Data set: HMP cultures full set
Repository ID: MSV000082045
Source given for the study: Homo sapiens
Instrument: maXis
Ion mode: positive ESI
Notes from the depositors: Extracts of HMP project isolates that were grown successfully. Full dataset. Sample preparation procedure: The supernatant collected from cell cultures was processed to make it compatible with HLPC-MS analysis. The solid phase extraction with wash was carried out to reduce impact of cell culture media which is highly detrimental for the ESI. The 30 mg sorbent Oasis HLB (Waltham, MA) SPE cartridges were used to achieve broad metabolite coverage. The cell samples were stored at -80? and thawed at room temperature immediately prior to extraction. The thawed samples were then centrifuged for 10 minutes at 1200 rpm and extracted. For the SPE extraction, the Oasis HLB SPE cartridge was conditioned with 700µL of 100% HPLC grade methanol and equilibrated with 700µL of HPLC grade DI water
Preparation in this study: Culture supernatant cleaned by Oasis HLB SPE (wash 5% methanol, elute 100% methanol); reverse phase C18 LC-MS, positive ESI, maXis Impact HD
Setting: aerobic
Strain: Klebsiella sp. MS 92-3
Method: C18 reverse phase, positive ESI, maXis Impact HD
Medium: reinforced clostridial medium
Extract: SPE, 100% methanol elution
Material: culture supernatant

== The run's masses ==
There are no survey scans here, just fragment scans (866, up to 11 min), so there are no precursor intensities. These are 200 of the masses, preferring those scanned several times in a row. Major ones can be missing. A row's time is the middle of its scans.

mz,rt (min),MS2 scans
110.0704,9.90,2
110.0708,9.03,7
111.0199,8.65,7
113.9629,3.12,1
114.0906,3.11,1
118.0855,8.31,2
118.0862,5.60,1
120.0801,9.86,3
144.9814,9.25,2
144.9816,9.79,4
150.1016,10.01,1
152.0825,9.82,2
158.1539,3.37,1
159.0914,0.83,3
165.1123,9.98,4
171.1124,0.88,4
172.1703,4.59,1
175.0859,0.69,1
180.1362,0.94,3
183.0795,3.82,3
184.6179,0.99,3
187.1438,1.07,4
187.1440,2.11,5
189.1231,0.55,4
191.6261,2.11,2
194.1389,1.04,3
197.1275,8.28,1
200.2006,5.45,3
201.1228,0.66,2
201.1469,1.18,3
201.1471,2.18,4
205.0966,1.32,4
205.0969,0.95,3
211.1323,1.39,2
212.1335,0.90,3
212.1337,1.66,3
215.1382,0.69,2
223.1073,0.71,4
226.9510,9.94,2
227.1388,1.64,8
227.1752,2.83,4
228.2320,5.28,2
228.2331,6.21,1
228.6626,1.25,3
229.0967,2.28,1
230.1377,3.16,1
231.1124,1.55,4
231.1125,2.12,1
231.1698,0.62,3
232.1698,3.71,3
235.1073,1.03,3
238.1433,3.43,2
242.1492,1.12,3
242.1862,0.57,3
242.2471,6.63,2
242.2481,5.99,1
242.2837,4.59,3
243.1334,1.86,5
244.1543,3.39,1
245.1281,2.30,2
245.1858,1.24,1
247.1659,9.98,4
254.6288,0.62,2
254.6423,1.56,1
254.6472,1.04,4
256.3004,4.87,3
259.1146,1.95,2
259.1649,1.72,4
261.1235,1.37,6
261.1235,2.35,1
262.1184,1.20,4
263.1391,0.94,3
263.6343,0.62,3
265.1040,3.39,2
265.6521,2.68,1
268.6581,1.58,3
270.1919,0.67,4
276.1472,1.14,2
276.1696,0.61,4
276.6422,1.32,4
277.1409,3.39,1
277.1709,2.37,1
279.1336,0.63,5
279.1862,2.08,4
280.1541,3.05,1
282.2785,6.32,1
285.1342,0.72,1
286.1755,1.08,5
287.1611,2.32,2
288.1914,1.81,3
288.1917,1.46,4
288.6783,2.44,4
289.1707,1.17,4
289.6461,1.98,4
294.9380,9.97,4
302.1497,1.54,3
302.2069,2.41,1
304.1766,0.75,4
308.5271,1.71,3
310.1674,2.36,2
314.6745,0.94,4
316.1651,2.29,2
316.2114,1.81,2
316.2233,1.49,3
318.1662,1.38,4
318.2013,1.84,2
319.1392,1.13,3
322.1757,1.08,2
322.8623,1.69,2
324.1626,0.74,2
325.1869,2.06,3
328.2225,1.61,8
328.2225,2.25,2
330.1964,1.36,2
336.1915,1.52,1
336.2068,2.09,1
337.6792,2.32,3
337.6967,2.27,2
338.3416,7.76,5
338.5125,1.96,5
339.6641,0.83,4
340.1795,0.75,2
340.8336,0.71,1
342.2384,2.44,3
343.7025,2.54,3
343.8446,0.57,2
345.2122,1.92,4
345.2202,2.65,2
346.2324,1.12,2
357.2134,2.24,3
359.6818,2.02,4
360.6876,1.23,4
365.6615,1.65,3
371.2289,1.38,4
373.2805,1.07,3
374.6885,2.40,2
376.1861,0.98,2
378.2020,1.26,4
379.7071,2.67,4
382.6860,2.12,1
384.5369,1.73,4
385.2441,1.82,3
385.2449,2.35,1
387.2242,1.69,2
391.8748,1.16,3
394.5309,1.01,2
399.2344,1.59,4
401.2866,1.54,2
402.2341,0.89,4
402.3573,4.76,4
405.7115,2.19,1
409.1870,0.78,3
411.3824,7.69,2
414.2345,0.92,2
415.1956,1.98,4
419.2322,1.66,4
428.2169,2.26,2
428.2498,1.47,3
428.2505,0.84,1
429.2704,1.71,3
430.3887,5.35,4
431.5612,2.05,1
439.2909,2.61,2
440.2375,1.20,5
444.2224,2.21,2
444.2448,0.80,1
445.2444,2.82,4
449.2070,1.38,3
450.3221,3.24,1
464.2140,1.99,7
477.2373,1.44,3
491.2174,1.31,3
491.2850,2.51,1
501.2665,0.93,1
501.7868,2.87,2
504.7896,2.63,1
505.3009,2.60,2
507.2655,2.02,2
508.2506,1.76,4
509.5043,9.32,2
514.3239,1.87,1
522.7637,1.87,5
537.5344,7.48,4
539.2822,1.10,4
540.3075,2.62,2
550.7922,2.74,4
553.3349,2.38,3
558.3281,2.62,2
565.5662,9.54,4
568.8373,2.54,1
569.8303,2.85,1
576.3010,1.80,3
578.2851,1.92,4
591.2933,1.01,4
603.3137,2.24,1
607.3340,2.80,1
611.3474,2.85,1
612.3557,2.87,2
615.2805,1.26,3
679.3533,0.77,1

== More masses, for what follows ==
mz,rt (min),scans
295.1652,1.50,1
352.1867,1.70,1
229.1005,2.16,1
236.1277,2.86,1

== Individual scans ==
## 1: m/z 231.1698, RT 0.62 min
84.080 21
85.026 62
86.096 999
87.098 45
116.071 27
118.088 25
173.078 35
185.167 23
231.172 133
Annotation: Tentatively H-Ile-Val-OH, CCC(C)C(N)C(=O)NC(C(=O)O)C(C)C or a related isomer (C11H22N2O3, [M+H]+).
Peaks: 231.172 C11H23N2O3+ precursor; 86.096 C5H12N+

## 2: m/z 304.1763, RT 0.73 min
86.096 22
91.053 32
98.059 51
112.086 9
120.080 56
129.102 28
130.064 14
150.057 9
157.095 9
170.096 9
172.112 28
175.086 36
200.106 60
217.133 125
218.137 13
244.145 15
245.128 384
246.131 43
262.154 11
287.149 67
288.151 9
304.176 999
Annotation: Likely N=C(N)NCCCC1NC(=O)C(Cc2ccccc2)NC1=O or a close isomer (C15H21N5O2, [M+H]+).
Peaks: 304.176 C15H22N5O2+ precursor; 287.149 C15H19N4O2+ (NH3 lost); 245.128 C14H17N2O2+ (CH5N3 lost); 217.133 C13H17N2O+ (C2H5N3O lost); 200.106 C13H14NO+; 175.086 C10H11N2O+; 172.112 C12H14N+; 98.059 C5H8NO+; 91.053 C7H7+; 86.096 C5H12N+

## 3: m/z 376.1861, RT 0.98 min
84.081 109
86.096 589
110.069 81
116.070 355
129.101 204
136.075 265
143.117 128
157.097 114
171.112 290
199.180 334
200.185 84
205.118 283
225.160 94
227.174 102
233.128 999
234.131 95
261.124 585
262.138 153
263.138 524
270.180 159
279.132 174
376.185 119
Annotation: Tentatively Pro-Tyr-Pro, O=C(NC(Cc1ccc(O)cc1)C(=O)N1CCCC1C(=O)O)C1CCCN1 or a related isomer (C19H25N3O5, [M+H]+).
Peaks: 376.185 C19H26N3O5+ precursor; 279.132 C14H19N2O4+ (C5H7NO lost); 263.138 C14H19N2O3+; 262.138 C10H20N3O5+; 233.128 C13H17N2O2+; 225.160 C12H21N2O2+; 205.118 C8H17N2O4+; 171.112 C8H15N2O2+; 157.097 C7H13N2O2+; 143.117 C7H15N2O+; 136.075 C8H10NO+; 116.070 C5H10NO2+; 86.096 C5H12N+; 84.081 C5H10N+
Candidates for C19H25N3O5 [M+H]+, with the chance of each: Pro-Tyr-Pro, O=C(NC(Cc1ccc(O)cc1)C(=O)N1CCCC1C(=O)O)C1CCCN1, p=0.17; none of these, p=0.83

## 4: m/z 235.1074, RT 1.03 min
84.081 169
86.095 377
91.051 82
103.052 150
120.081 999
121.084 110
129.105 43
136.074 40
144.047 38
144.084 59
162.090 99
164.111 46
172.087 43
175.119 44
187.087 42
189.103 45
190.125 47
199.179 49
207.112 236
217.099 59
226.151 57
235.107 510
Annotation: Likely CYCLO(-PHE-SER), O=C1NC(Cc2ccccc2)C(=O)NC1CO or a close isomer (C12H14N2O3, [M+H]+). Likely class: Carboxylic acids and derivatives.
Peaks: 235.107 C12H15N2O3+ precursor; 207.112 C11H15N2O2+ (CO lost); 187.087 C11H11N2O+ (CH4O2 lost); 162.090 C10H12NO+ (C2H3NO2 lost); 136.074 C8H10NO+ (C4H5NO2 lost); 91.051 C2H7N2O2+; 84.081 C5H10N+

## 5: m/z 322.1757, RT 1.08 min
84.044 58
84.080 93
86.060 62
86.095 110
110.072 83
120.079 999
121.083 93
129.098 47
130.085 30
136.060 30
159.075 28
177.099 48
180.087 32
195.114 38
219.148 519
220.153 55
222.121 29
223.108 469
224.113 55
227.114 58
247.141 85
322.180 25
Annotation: Likely Val-Phe-Gly, CC(C)C(N)C(=O)NC(Cc1ccccc1)C(=O)NCC(=O)O or a close isomer (C16H23N3O4, [M+H]+).
Peaks: 247.141 C14H19N2O2+ (C2H5NO2 lost); 223.108 C11H15N2O3+ (C5H9NO lost); 219.148 C13H19N2O+; 110.072 C5H8N3+; 86.095 C5H12N+; 86.060 C4H8NO+; 84.080 C5H10N+; 84.044 C4H6NO+

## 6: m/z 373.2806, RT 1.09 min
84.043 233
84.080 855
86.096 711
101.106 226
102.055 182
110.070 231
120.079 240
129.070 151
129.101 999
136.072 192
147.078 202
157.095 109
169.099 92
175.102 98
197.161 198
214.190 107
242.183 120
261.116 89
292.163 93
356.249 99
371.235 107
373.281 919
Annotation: Tentatively Lys-Ile-Leu, CCC(C)C(NC(=O)C(N)CCCCN)C(=O)NC(CC(C)C)C(=O)O or a related isomer (C18H36N4O4, [M+H]+).
Peaks: 373.281 C18H37N4O4+ precursor; 214.190 C11H24N3O+; 157.095 C7H13N2O2+; 147.078 C8H9N3+•; 129.070 C10H9+; 110.070 C5H8N3+; 102.055 C4H8NO2+; 101.106 C5H13N2+; 86.096 C5H12N+; 84.080 C5H10N+; 84.043 C4H6NO+
Candidates for C18H36N4O4 [M+H]+, with the chance of each: Lys-Ile-Leu, CCC(C)C(NC(=O)C(N)CCCCN)C(=O)NC(CC(C)C)C(=O)O, p=0.07; Lys-Leu-Leu, CC(C)CC(NC(=O)C(CC(C)C)NC(=O)C(N)CCCCN)C(=O)O, p=0.06; Lys-Ile-Ile, CCC(C)C(NC(=O)C(NC(=O)C(N)CCCCN)C(C)CC)C(=O)O, p=0.04; Lys-Leu-Ile, CCC(C)C(NC(=O)C(CC(C)C)NC(=O)C(N)CCCCN)C(=O)O, p=0.04; none of these, p=0.79

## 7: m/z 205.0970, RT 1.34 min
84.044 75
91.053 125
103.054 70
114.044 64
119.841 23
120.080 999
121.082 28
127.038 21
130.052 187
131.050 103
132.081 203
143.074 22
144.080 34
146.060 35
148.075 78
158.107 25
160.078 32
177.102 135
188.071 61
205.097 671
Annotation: Tentatively O=C1CNC(=O)C(Cc2ccccc2)N1 or a related isomer (C11H12N2O2, [M+H]+).
Peaks: 205.097 C11H13N2O2+ precursor; 188.071 C11H10NO2+ (NH3 lost); 177.102 C10H13N2O+ (CO lost); 148.075 C9H10NO+ (C2H3NO lost); 132.081 C9H10N+ (C2H3NO2 lost); 131.050 C9H7O+ (C2H6N2O lost); 130.052 C8H6N2+•; 103.054 C8H7+; 91.053 C7H7+; 84.044 C4H6NO+

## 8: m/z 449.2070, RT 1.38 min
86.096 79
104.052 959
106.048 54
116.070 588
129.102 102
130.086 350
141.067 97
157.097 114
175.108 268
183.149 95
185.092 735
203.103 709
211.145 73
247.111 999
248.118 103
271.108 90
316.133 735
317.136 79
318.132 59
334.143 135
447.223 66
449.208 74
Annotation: Likely CSCCC(NC(=O)C(NC(=O)C(N)C(C)O)C(C)O)C(=O)N1CCCC1C(=O)O or a close isomer (C18H32N4O7S, [M+H]+).
Peaks: 449.208 C18H33N4O7S+ precursor; 334.143 C13H24N3O5S+; 247.111 C10H19N2O3S+; 211.145 C16H19+; 203.103 C11H13N3O+•; 185.092 C8H13N2O3+; 183.149 C10H19N2O+; 175.108 C7H15N2O3+; 157.097 C7H13N2O2+; 130.086 C6H12NO2+; 116.070 C5H10NO2+; 104.052 C4H10NS+; 86.096 C5H12N+

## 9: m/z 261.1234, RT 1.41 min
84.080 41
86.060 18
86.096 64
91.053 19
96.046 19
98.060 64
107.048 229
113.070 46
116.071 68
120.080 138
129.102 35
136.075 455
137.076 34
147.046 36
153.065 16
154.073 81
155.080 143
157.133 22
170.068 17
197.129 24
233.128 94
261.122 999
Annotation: [M+H]+ of C14H16N2O3: cyclo(tyrosyl-prolyl), O=C1NC(Cc2ccc(O)cc2)C(=O)N2CCCC12, or an isomer much like it. Likely class: Carboxylic acids and derivatives.
Peaks: 261.122 C14H17N2O3+ precursor; 233.128 C13H17N2O2+ (CO lost); 155.080 C7H11N2O2+; 154.073 C7H10N2O2+•; 136.075 C8H10NO+; 116.071 C5H10NO2+; 113.070 C5H9N2O+; 107.048 C7H7O+; 98.060 C5H8NO+; 91.053 C7H7+; 86.096 C5H12N+; 84.080 C5H10N+

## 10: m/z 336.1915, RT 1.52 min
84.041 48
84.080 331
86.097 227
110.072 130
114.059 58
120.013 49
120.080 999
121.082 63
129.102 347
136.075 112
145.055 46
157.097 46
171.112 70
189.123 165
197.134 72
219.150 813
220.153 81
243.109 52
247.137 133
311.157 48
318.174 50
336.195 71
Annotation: Tentatively Ala-Val-Phe, CC(N)C(=O)NC(C(=O)NC(Cc1ccccc1)C(=O)O)C(C)C or a related isomer (C17H25N3O4, [M+H]+).
Peaks: 219.150 C13H19N2O+; 189.123 C8H17N2O3+; 171.112 C8H15N2O2+; 157.097 C7H13N2O2+; 136.075 C8H10NO+; 110.072 C5H8N3+; 86.097 C5H12N+; 84.080 C5H10N+

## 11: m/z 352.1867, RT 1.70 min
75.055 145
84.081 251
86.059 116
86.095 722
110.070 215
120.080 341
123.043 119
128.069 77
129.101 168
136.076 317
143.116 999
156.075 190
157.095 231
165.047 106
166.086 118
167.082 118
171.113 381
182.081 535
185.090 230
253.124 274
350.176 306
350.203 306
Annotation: Tentatively Gly-Leu-Tyr, CC(C)CC(NC(=O)CN)C(=O)NC(Cc1ccc(O)cc1)C(=O)O or a related isomer (C17H25N3O5, [M+H]+).
Peaks: 185.090 C8H13N2O3+; 182.081 C9H12NO3+; 171.113 C8H15N2O2+; 166.086 C9H12NO2+; 156.075 C6H10N3O2+; 143.116 C7H15N2O+; 128.069 C6H10NO2+; 123.043 C7H7O2+; 110.070 C5H8N3+; 86.095 C5H12N+; 86.059 C4H8NO+; 84.081 C5H10N+; 75.055 C2H7N2O+
Candidates for C17H25N3O5 [M+H]+, with the chance of each: Gly-Leu-Tyr, CC(C)CC(NC(=O)CN)C(=O)NC(Cc1ccc(O)cc1)C(=O)O, p=0.26; Gly-Ile-Tyr, CCC(C)C(NC(=O)CN)C(=O)NC(Cc1ccc(O)cc1)C(=O)O, p=0.14; none of these, p=0.60

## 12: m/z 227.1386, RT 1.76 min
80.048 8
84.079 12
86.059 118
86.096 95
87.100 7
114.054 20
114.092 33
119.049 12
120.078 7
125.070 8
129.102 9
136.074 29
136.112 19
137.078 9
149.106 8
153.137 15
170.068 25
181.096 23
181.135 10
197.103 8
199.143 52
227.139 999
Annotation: Level 3: C11H18N2O3 | [M+H]+ | cyclo(L-Leu-L-4-Hyp) or isomer | CC(C)CC1NC(=O)C2CC(O)CN2C1=O.
Peaks: 227.139 C11H19N2O3+ precursor; 199.143 C10H19N2O2+ (CO lost); 153.137 C9H17N2+ (C2H2O3 lost); 136.112 C9H14N+ (C2H5NO3 lost); 114.092 C6H12NO+; 114.054 C5H8NO2+; 86.096 C5H12N+; 86.059 C4H8NO+

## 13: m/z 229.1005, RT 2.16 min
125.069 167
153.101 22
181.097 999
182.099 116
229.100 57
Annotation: Tentatively cyclo(methionylpropyl), CSCCC1NC(=O)C2CCCN2C1=O or a related isomer (C10H16N2O2S, [M+H]+).
Peaks: 229.100 C10H17N2O2S+ precursor; 181.097 C9H13N2O2+ (CH4S lost); 125.069 C6H9N2O+

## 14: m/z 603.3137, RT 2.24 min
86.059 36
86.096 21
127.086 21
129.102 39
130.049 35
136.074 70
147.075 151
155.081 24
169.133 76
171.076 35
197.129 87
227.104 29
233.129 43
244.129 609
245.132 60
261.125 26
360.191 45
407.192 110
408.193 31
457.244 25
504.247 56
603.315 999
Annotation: Likely CC(C)C(N)C(=O)N1CCCC1C(=O)NC(Cc1ccc(O)cc1)C(=O)N1CCCC1C(=O)NC(CCC(N)=O)C(=O)O or a close isomer (C29H42N6O8, [M+H]+).
Peaks: 457.244 C24H33N4O5+; 261.125 C19H17O+; 244.129 C10H18N3O4+; 233.129 C13H17N2O2+; 227.104 C11H11N6+; 197.129 C10H17N2O2+; 171.076 C7H11N2O3+; 169.133 C9H17N2O+; 147.075 C5H11N2O3+; 136.074 C8H10NO+; 130.049 C5H8NO3+; 86.059 C4H8NO+

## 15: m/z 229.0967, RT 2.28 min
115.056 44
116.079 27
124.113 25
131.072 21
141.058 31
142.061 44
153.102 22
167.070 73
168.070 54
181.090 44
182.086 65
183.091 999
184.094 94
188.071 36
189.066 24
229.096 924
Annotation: Tentatively CC1=NC(C(=O)O)Cc2c1[nH]c1ccccc21 (C13H12N2O2, [M+H]+). This scan alone may not settle the call.
Peaks: 229.096 C13H13N2O2+ precursor; 183.091 C12H11N2+ (CH2O2 lost)
Candidates for C13H12N2O2 [M+H]+, with the chance of each: CC1=NC(C(=O)O)Cc2c1[nH]c1ccccc21, p=0.56; none of these, p=0.44

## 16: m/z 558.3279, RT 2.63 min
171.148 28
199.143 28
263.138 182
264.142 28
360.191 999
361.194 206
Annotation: Likely CC(C)C(N)C(=O)NC(C(=O)N1CCCC1C(=O)N1CCCC1C(=O)NC(Cc1ccccc1)C(=O)O)C(C)C or a close isomer (C29H43N5O6, [M+H]+). Likely class: Polypeptides.
Peaks: 360.191 C19H26N3O4+; 263.138 C14H19N2O3+

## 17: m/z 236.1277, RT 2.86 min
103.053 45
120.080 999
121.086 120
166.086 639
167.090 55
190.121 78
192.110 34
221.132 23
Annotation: [M+H]+ of Phe-C4:0 (C13H17NO3); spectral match. CCCC(=O)NC(Cc1ccccc1)C(=O)O.
Peaks: 190.121 C12H16NO+ (CH2O2 lost); 166.086 C9H12NO2+ (C4H6O lost); 103.053 C8H7+

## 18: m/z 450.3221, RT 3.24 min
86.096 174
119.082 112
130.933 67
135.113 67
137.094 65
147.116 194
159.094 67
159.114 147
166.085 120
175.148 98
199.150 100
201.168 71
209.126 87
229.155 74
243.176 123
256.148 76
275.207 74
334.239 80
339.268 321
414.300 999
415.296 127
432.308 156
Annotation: Tentatively glycodeoxycholic acid, CC(CCC(=O)NCC(=O)O)C1CCC2C3CCC4CC(O)CCC4(C)C3CC(O)C12C or a related isomer (C26H43NO5, [M+H]+).
Peaks: 432.308 C26H42NO4+ (H2O lost); 414.300 C26H40NO3+ (2 H2O lost); 339.268 C24H35O+; 175.148 C13H19+; 166.085 C9H12NO2+; 147.116 C11H15+; 86.096 C5H12N+
Candidates for C26H43NO5 [M+H]+, with the chance of each: glycodeoxycholic acid, CC(CCC(=O)NCC(=O)O)C1CCC2C3CCC4CC(O)CCC4(C)C3CC(O)C12C, p=0.25; none of these, p=0.75

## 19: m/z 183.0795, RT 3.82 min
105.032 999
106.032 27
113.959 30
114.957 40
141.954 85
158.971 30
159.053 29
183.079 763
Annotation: [M+H]+ of C13H10O, probably Benzophenone, O=C(c1ccccc1)c1ccccc1. This scan alone may not settle the call.
Peaks: 183.079 C13H11O+ precursor; 105.032 C7H5O+ benzoyl
Candidates for C13H10O [M+H]+, with the chance of each: Benzophenone, O=C(c1ccccc1)c1ccccc1, p=0.87; none of these, p=0.13

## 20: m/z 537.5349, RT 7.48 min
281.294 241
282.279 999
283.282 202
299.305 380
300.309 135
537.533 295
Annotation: Tentatively N-[2-(hexadecanoylamino)ethyl]hexadecanamide, CCCCCCCCCCCCCCCC(=O)NCCNC(=O)CCCCCCCCCCCCCCC or a related isomer (C34H68N2O2, [M+H]+). Likely class: Fatty Acyls.
Peaks: 537.533 C34H69N2O2+ precursor; 299.305 C18H39N2O+; 282.279 C18H36NO+; 281.294 C18H37N2+

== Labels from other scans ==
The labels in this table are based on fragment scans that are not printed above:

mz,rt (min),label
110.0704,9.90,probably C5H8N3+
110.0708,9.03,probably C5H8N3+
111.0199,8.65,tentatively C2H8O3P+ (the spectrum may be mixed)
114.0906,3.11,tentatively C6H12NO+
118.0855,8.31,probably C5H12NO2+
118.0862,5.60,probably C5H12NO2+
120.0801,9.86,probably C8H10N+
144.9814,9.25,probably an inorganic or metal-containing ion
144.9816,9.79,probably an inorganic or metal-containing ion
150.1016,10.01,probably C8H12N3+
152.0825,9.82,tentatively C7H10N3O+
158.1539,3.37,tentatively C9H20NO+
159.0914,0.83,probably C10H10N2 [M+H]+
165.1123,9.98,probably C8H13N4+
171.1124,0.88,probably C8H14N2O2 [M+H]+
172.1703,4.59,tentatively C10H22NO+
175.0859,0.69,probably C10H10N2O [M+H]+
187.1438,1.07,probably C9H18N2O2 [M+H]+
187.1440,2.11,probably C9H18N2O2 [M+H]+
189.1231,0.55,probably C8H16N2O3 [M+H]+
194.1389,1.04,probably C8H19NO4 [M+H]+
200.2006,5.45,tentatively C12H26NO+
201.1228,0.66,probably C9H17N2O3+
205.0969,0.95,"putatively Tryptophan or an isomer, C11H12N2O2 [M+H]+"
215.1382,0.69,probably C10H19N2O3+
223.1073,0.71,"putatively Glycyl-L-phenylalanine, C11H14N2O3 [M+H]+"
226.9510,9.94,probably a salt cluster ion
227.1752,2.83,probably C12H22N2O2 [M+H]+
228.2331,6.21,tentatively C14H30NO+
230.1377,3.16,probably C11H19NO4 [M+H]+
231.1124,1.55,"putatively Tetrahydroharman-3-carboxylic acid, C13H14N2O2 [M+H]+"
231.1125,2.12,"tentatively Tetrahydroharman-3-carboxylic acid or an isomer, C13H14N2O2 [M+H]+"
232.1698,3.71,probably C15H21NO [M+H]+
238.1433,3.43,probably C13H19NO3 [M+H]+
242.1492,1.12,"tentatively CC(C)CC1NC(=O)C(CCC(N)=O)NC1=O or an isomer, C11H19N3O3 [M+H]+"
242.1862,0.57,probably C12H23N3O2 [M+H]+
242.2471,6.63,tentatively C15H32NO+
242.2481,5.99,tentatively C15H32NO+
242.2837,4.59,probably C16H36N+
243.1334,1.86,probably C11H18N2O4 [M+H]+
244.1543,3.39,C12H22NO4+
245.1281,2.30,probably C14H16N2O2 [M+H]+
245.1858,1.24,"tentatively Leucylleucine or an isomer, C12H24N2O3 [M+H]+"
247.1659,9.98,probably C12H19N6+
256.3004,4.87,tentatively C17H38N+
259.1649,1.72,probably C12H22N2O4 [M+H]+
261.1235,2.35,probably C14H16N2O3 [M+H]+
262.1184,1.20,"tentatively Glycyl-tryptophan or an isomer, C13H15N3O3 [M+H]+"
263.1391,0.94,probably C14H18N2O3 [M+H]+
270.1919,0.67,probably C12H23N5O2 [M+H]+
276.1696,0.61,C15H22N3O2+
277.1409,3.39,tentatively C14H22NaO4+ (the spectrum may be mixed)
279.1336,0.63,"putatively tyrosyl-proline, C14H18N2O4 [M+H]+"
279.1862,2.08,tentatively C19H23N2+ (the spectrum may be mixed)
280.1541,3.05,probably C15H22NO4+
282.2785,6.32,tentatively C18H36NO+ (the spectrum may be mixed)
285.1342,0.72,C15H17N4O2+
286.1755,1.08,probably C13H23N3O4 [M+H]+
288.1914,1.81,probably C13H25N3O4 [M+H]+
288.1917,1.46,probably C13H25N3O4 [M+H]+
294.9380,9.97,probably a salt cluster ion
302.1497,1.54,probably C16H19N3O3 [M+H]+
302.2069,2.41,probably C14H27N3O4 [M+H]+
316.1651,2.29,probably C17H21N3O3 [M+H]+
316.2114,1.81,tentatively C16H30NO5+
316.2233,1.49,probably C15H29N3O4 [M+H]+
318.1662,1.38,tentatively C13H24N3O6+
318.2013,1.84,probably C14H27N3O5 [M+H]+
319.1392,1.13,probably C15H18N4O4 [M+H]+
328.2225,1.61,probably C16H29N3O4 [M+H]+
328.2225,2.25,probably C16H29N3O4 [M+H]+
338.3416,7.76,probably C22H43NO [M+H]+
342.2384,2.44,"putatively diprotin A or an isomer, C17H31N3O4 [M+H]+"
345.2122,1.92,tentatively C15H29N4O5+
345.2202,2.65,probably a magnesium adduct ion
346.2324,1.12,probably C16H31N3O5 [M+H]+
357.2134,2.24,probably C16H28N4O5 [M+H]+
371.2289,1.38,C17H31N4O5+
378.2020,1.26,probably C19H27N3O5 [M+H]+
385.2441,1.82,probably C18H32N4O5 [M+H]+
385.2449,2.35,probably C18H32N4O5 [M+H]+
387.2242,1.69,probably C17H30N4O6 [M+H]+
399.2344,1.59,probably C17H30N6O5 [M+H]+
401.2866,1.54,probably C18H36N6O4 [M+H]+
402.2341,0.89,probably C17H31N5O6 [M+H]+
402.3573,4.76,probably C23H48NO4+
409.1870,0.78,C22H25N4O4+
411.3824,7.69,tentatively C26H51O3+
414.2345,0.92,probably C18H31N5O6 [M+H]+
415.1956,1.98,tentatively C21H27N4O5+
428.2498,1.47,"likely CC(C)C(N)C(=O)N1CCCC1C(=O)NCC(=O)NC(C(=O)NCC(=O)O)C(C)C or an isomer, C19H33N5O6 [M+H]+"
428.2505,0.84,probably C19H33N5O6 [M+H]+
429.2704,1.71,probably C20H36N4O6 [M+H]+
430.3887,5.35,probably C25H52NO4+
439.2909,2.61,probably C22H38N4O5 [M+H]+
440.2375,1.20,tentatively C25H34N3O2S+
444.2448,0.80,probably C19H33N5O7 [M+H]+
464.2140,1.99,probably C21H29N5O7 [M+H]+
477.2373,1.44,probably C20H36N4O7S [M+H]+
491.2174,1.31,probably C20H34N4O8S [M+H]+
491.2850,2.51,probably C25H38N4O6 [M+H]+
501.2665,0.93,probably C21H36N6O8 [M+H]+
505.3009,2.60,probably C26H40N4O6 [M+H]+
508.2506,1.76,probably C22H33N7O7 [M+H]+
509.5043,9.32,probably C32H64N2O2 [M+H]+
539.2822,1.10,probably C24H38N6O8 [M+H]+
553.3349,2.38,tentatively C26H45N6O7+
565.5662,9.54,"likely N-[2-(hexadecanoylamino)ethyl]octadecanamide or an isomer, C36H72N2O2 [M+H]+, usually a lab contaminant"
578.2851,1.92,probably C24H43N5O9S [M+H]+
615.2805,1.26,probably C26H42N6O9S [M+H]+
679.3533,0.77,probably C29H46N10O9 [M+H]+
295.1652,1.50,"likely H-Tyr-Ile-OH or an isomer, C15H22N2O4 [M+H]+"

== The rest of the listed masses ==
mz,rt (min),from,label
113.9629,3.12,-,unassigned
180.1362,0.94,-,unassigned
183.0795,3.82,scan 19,"likely Benzophenone, C13H10O [M+H]+, usually a lab contaminant"
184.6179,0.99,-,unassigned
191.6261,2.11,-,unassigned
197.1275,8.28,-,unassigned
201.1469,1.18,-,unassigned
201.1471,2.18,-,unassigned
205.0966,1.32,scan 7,"tentatively O=C1CNC(=O)C(Cc2ccccc2)N1 or an isomer, C11H12N2O2 [M+H]+"
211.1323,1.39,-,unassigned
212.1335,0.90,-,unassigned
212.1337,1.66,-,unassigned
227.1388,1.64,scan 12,"tentatively cyclo(L-Leu-L-4-Hyp) or an isomer, C11H18N2O3 [M+H]+"
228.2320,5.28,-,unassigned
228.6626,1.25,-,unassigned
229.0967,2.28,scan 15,"tentatively CC1=NC(C(=O)O)Cc2c1[nH]c1ccccc21, C13H12N2O2 [M+H]+"
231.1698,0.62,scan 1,"tentatively H-Ile-Val-OH or an isomer, C11H22N2O3 [M+H]+"
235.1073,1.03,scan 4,"likely CYCLO(-PHE-SER) or an isomer, C12H14N2O3 [M+H]+"
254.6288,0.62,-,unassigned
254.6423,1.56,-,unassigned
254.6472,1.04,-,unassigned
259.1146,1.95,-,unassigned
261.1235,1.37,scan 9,"cyclo(tyrosyl-prolyl) or an isomer, C14H16N2O3 [M+H]+"
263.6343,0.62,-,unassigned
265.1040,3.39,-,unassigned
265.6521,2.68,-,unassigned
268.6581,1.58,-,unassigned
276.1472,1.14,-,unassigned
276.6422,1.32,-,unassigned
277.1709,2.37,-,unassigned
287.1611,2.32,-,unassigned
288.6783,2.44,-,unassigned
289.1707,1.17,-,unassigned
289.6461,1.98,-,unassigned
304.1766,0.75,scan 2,"likely N=C(N)NCCCC1NC(=O)C(Cc2ccccc2)NC1=O or an isomer, C15H21N5O2 [M+H]+"
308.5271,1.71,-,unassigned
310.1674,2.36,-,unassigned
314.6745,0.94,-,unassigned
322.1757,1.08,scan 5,"likely Val-Phe-Gly or an isomer, C16H23N3O4 [M+H]+"
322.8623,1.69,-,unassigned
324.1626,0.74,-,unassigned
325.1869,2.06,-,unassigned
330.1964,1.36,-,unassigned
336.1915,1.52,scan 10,"tentatively Ala-Val-Phe or an isomer, C17H25N3O4 [M+H]+"
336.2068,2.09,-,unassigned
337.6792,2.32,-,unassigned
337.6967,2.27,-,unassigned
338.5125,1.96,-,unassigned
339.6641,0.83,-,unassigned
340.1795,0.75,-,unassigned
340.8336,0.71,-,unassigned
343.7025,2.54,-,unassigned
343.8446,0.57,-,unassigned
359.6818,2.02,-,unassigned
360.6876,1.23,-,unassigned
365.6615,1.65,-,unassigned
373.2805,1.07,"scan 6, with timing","tentatively Lys-Ile-Leu or an isomer, C18H36N4O4 [M+H]+, though it may just be [2M+H]+ of the molecule that gives 187.1438 (C9H18N2O2)"
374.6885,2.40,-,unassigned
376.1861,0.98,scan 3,"tentatively Pro-Tyr-Pro or an isomer, C19H25N3O5 [M+H]+"
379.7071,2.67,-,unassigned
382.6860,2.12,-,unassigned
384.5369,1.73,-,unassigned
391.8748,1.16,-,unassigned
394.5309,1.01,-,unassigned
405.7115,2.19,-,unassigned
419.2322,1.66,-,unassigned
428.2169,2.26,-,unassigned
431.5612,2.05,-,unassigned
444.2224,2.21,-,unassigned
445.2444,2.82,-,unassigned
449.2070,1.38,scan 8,"likely CSCCC(NC(=O)C(NC(=O)C(N)C(C)O)C(C)O)C(=O)N1CCCC1C(=O)O or an isomer, C18H32N4O7S [M+H]+"
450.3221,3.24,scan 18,"tentatively glycodeoxycholic acid or an isomer, C26H43NO5 [M+H]+"
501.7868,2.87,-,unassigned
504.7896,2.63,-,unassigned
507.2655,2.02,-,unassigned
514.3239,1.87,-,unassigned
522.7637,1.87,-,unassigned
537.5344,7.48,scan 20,"tentatively N-[2-(hexadecanoylamino)ethyl]hexadecanamide or an isomer, C34H68N2O2 [M+H]+, usually a lab contaminant"
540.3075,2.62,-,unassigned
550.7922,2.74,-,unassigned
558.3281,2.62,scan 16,"likely CC(C)C(N)C(=O)NC(C(=O)N1CCCC1C(=O)N1CCCC1C(=O)NC(Cc1ccccc1)C(=O)O)C(C)C or an isomer, C29H43N5O6 [M+H]+"
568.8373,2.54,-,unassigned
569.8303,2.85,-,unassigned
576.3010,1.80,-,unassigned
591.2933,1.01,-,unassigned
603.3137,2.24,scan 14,"likely CC(C)C(N)C(=O)N1CCCC1C(=O)NC(Cc1ccc(O)cc1)C(=O)N1CCCC1C(=O)NC(CCC(N)=O)C(=O)O or an isomer, C29H42N6O8 [M+H]+"
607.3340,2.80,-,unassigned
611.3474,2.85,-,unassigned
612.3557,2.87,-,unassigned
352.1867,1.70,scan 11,"tentatively Gly-Leu-Tyr or an isomer, C17H25N3O5 [M+H]+"
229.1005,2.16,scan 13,"tentatively cyclo(methionylpropyl) or an isomer, C10H16N2O2S [M+H]+"
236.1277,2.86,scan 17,"putatively Phe-C4:0, C13H17NO3 [M+H]+"

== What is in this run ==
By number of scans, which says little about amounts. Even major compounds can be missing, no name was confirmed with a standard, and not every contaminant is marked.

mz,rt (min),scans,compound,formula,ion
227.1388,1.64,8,tentatively cyclo(L-Leu-L-4-Hyp) or an isomer,C11H18N2O3,[M+H]+
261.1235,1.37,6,cyclo(tyrosyl-prolyl) or an isomer,C14H16N2O3,[M+H]+
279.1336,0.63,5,putatively tyrosyl-proline,C14H18N2O4,[M+H]+
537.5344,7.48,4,"tentatively N-[2-(hexadecanoylamino)ethyl]hexadecanamide or an isomer, usually a lab contaminant",C34H68N2O2,[M+H]+
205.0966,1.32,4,tentatively O=C1CNC(=O)C(Cc2ccccc2)N1 or an isomer,C11H12N2O2,[M+H]+
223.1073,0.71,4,putatively Glycyl-L-phenylalanine,C11H14N2O3,[M+H]+
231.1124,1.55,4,putatively Tetrahydroharman-3-carboxylic acid,C13H14N2O2,[M+H]+
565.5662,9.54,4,"likely N-[2-(hexadecanoylamino)ethyl]octadecanamide or an isomer, usually a lab contaminant",C36H72N2O2,[M+H]+
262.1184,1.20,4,tentatively Glycyl-tryptophan or an isomer,C13H15N3O3,[M+H]+
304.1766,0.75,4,likely N=C(N)NCCCC1NC(=O)C(Cc2ccccc2)NC1=O or an isomer,C15H21N5O2,[M+H]+
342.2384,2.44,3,putatively diprotin A or an isomer,C17H31N3O4,[M+H]+
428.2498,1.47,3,likely CC(C)C(N)C(=O)N1CCCC1C(=O)NCC(=O)NC(C(=O)NCC(=O)O)C(C)C or an isomer,C19H33N5O6,[M+H]+
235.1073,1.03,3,likely CYCLO(-PHE-SER) or an isomer,C12H14N2O3,[M+H]+
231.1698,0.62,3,tentatively H-Ile-Val-OH or an isomer,C11H22N2O3,[M+H]+
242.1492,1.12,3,tentatively CC(C)CC1NC(=O)C(CCC(N)=O)NC1=O or an isomer,C11H19N3O3,[M+H]+
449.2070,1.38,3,likely CSCCC(NC(=O)C(NC(=O)C(N)C(C)O)C(C)O)C(=O)N1CCCC1C(=O)O or an isomer,C18H32N4O7S,[M+H]+
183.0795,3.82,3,"likely Benzophenone, usually a lab contaminant",C13H10O,[M+H]+
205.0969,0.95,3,putatively Tryptophan or an isomer,C11H12N2O2,[M+H]+
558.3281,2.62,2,likely CC(C)C(N)C(=O)NC(C(=O)N1CCCC1C(=O)N1CCCC1C(=O)NC(Cc1ccccc1)C(=O)O)C(C)C or an isomer,C29H43N5O6,[M+H]+
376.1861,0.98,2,tentatively Pro-Tyr-Pro or an isomer,C19H25N3O5,[M+H]+
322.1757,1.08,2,likely Val-Phe-Gly or an isomer,C16H23N3O4,[M+H]+
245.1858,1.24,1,tentatively Leucylleucine or an isomer,C12H24N2O3,[M+H]+
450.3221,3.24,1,tentatively glycodeoxycholic acid or an isomer,C26H43NO5,[M+H]+
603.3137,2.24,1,likely CC(C)C(N)C(=O)N1CCCC1C(=O)NC(Cc1ccc(O)cc1)C(=O)N1CCCC1C(=O)NC(CCC(N)=O)C(=O)O or an isomer,C29H42N6O8,[M+H]+
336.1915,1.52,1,tentatively Ala-Val-Phe or an isomer,C17H25N3O4,[M+H]+
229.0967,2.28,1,tentatively CC1=NC(C(=O)O)Cc2c1[nH]c1ccccc21,C13H12N2O2,[M+H]+
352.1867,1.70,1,tentatively Gly-Leu-Tyr or an isomer,C17H25N3O5,[M+H]+
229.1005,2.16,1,tentatively cyclo(methionylpropyl) or an isomer,C10H16N2O2S,[M+H]+
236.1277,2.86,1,putatively Phe-C4:0,C13H17NO3,[M+H]+
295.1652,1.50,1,likely H-Tyr-Ile-OH or an isomer,C15H22N2O4,[M+H]+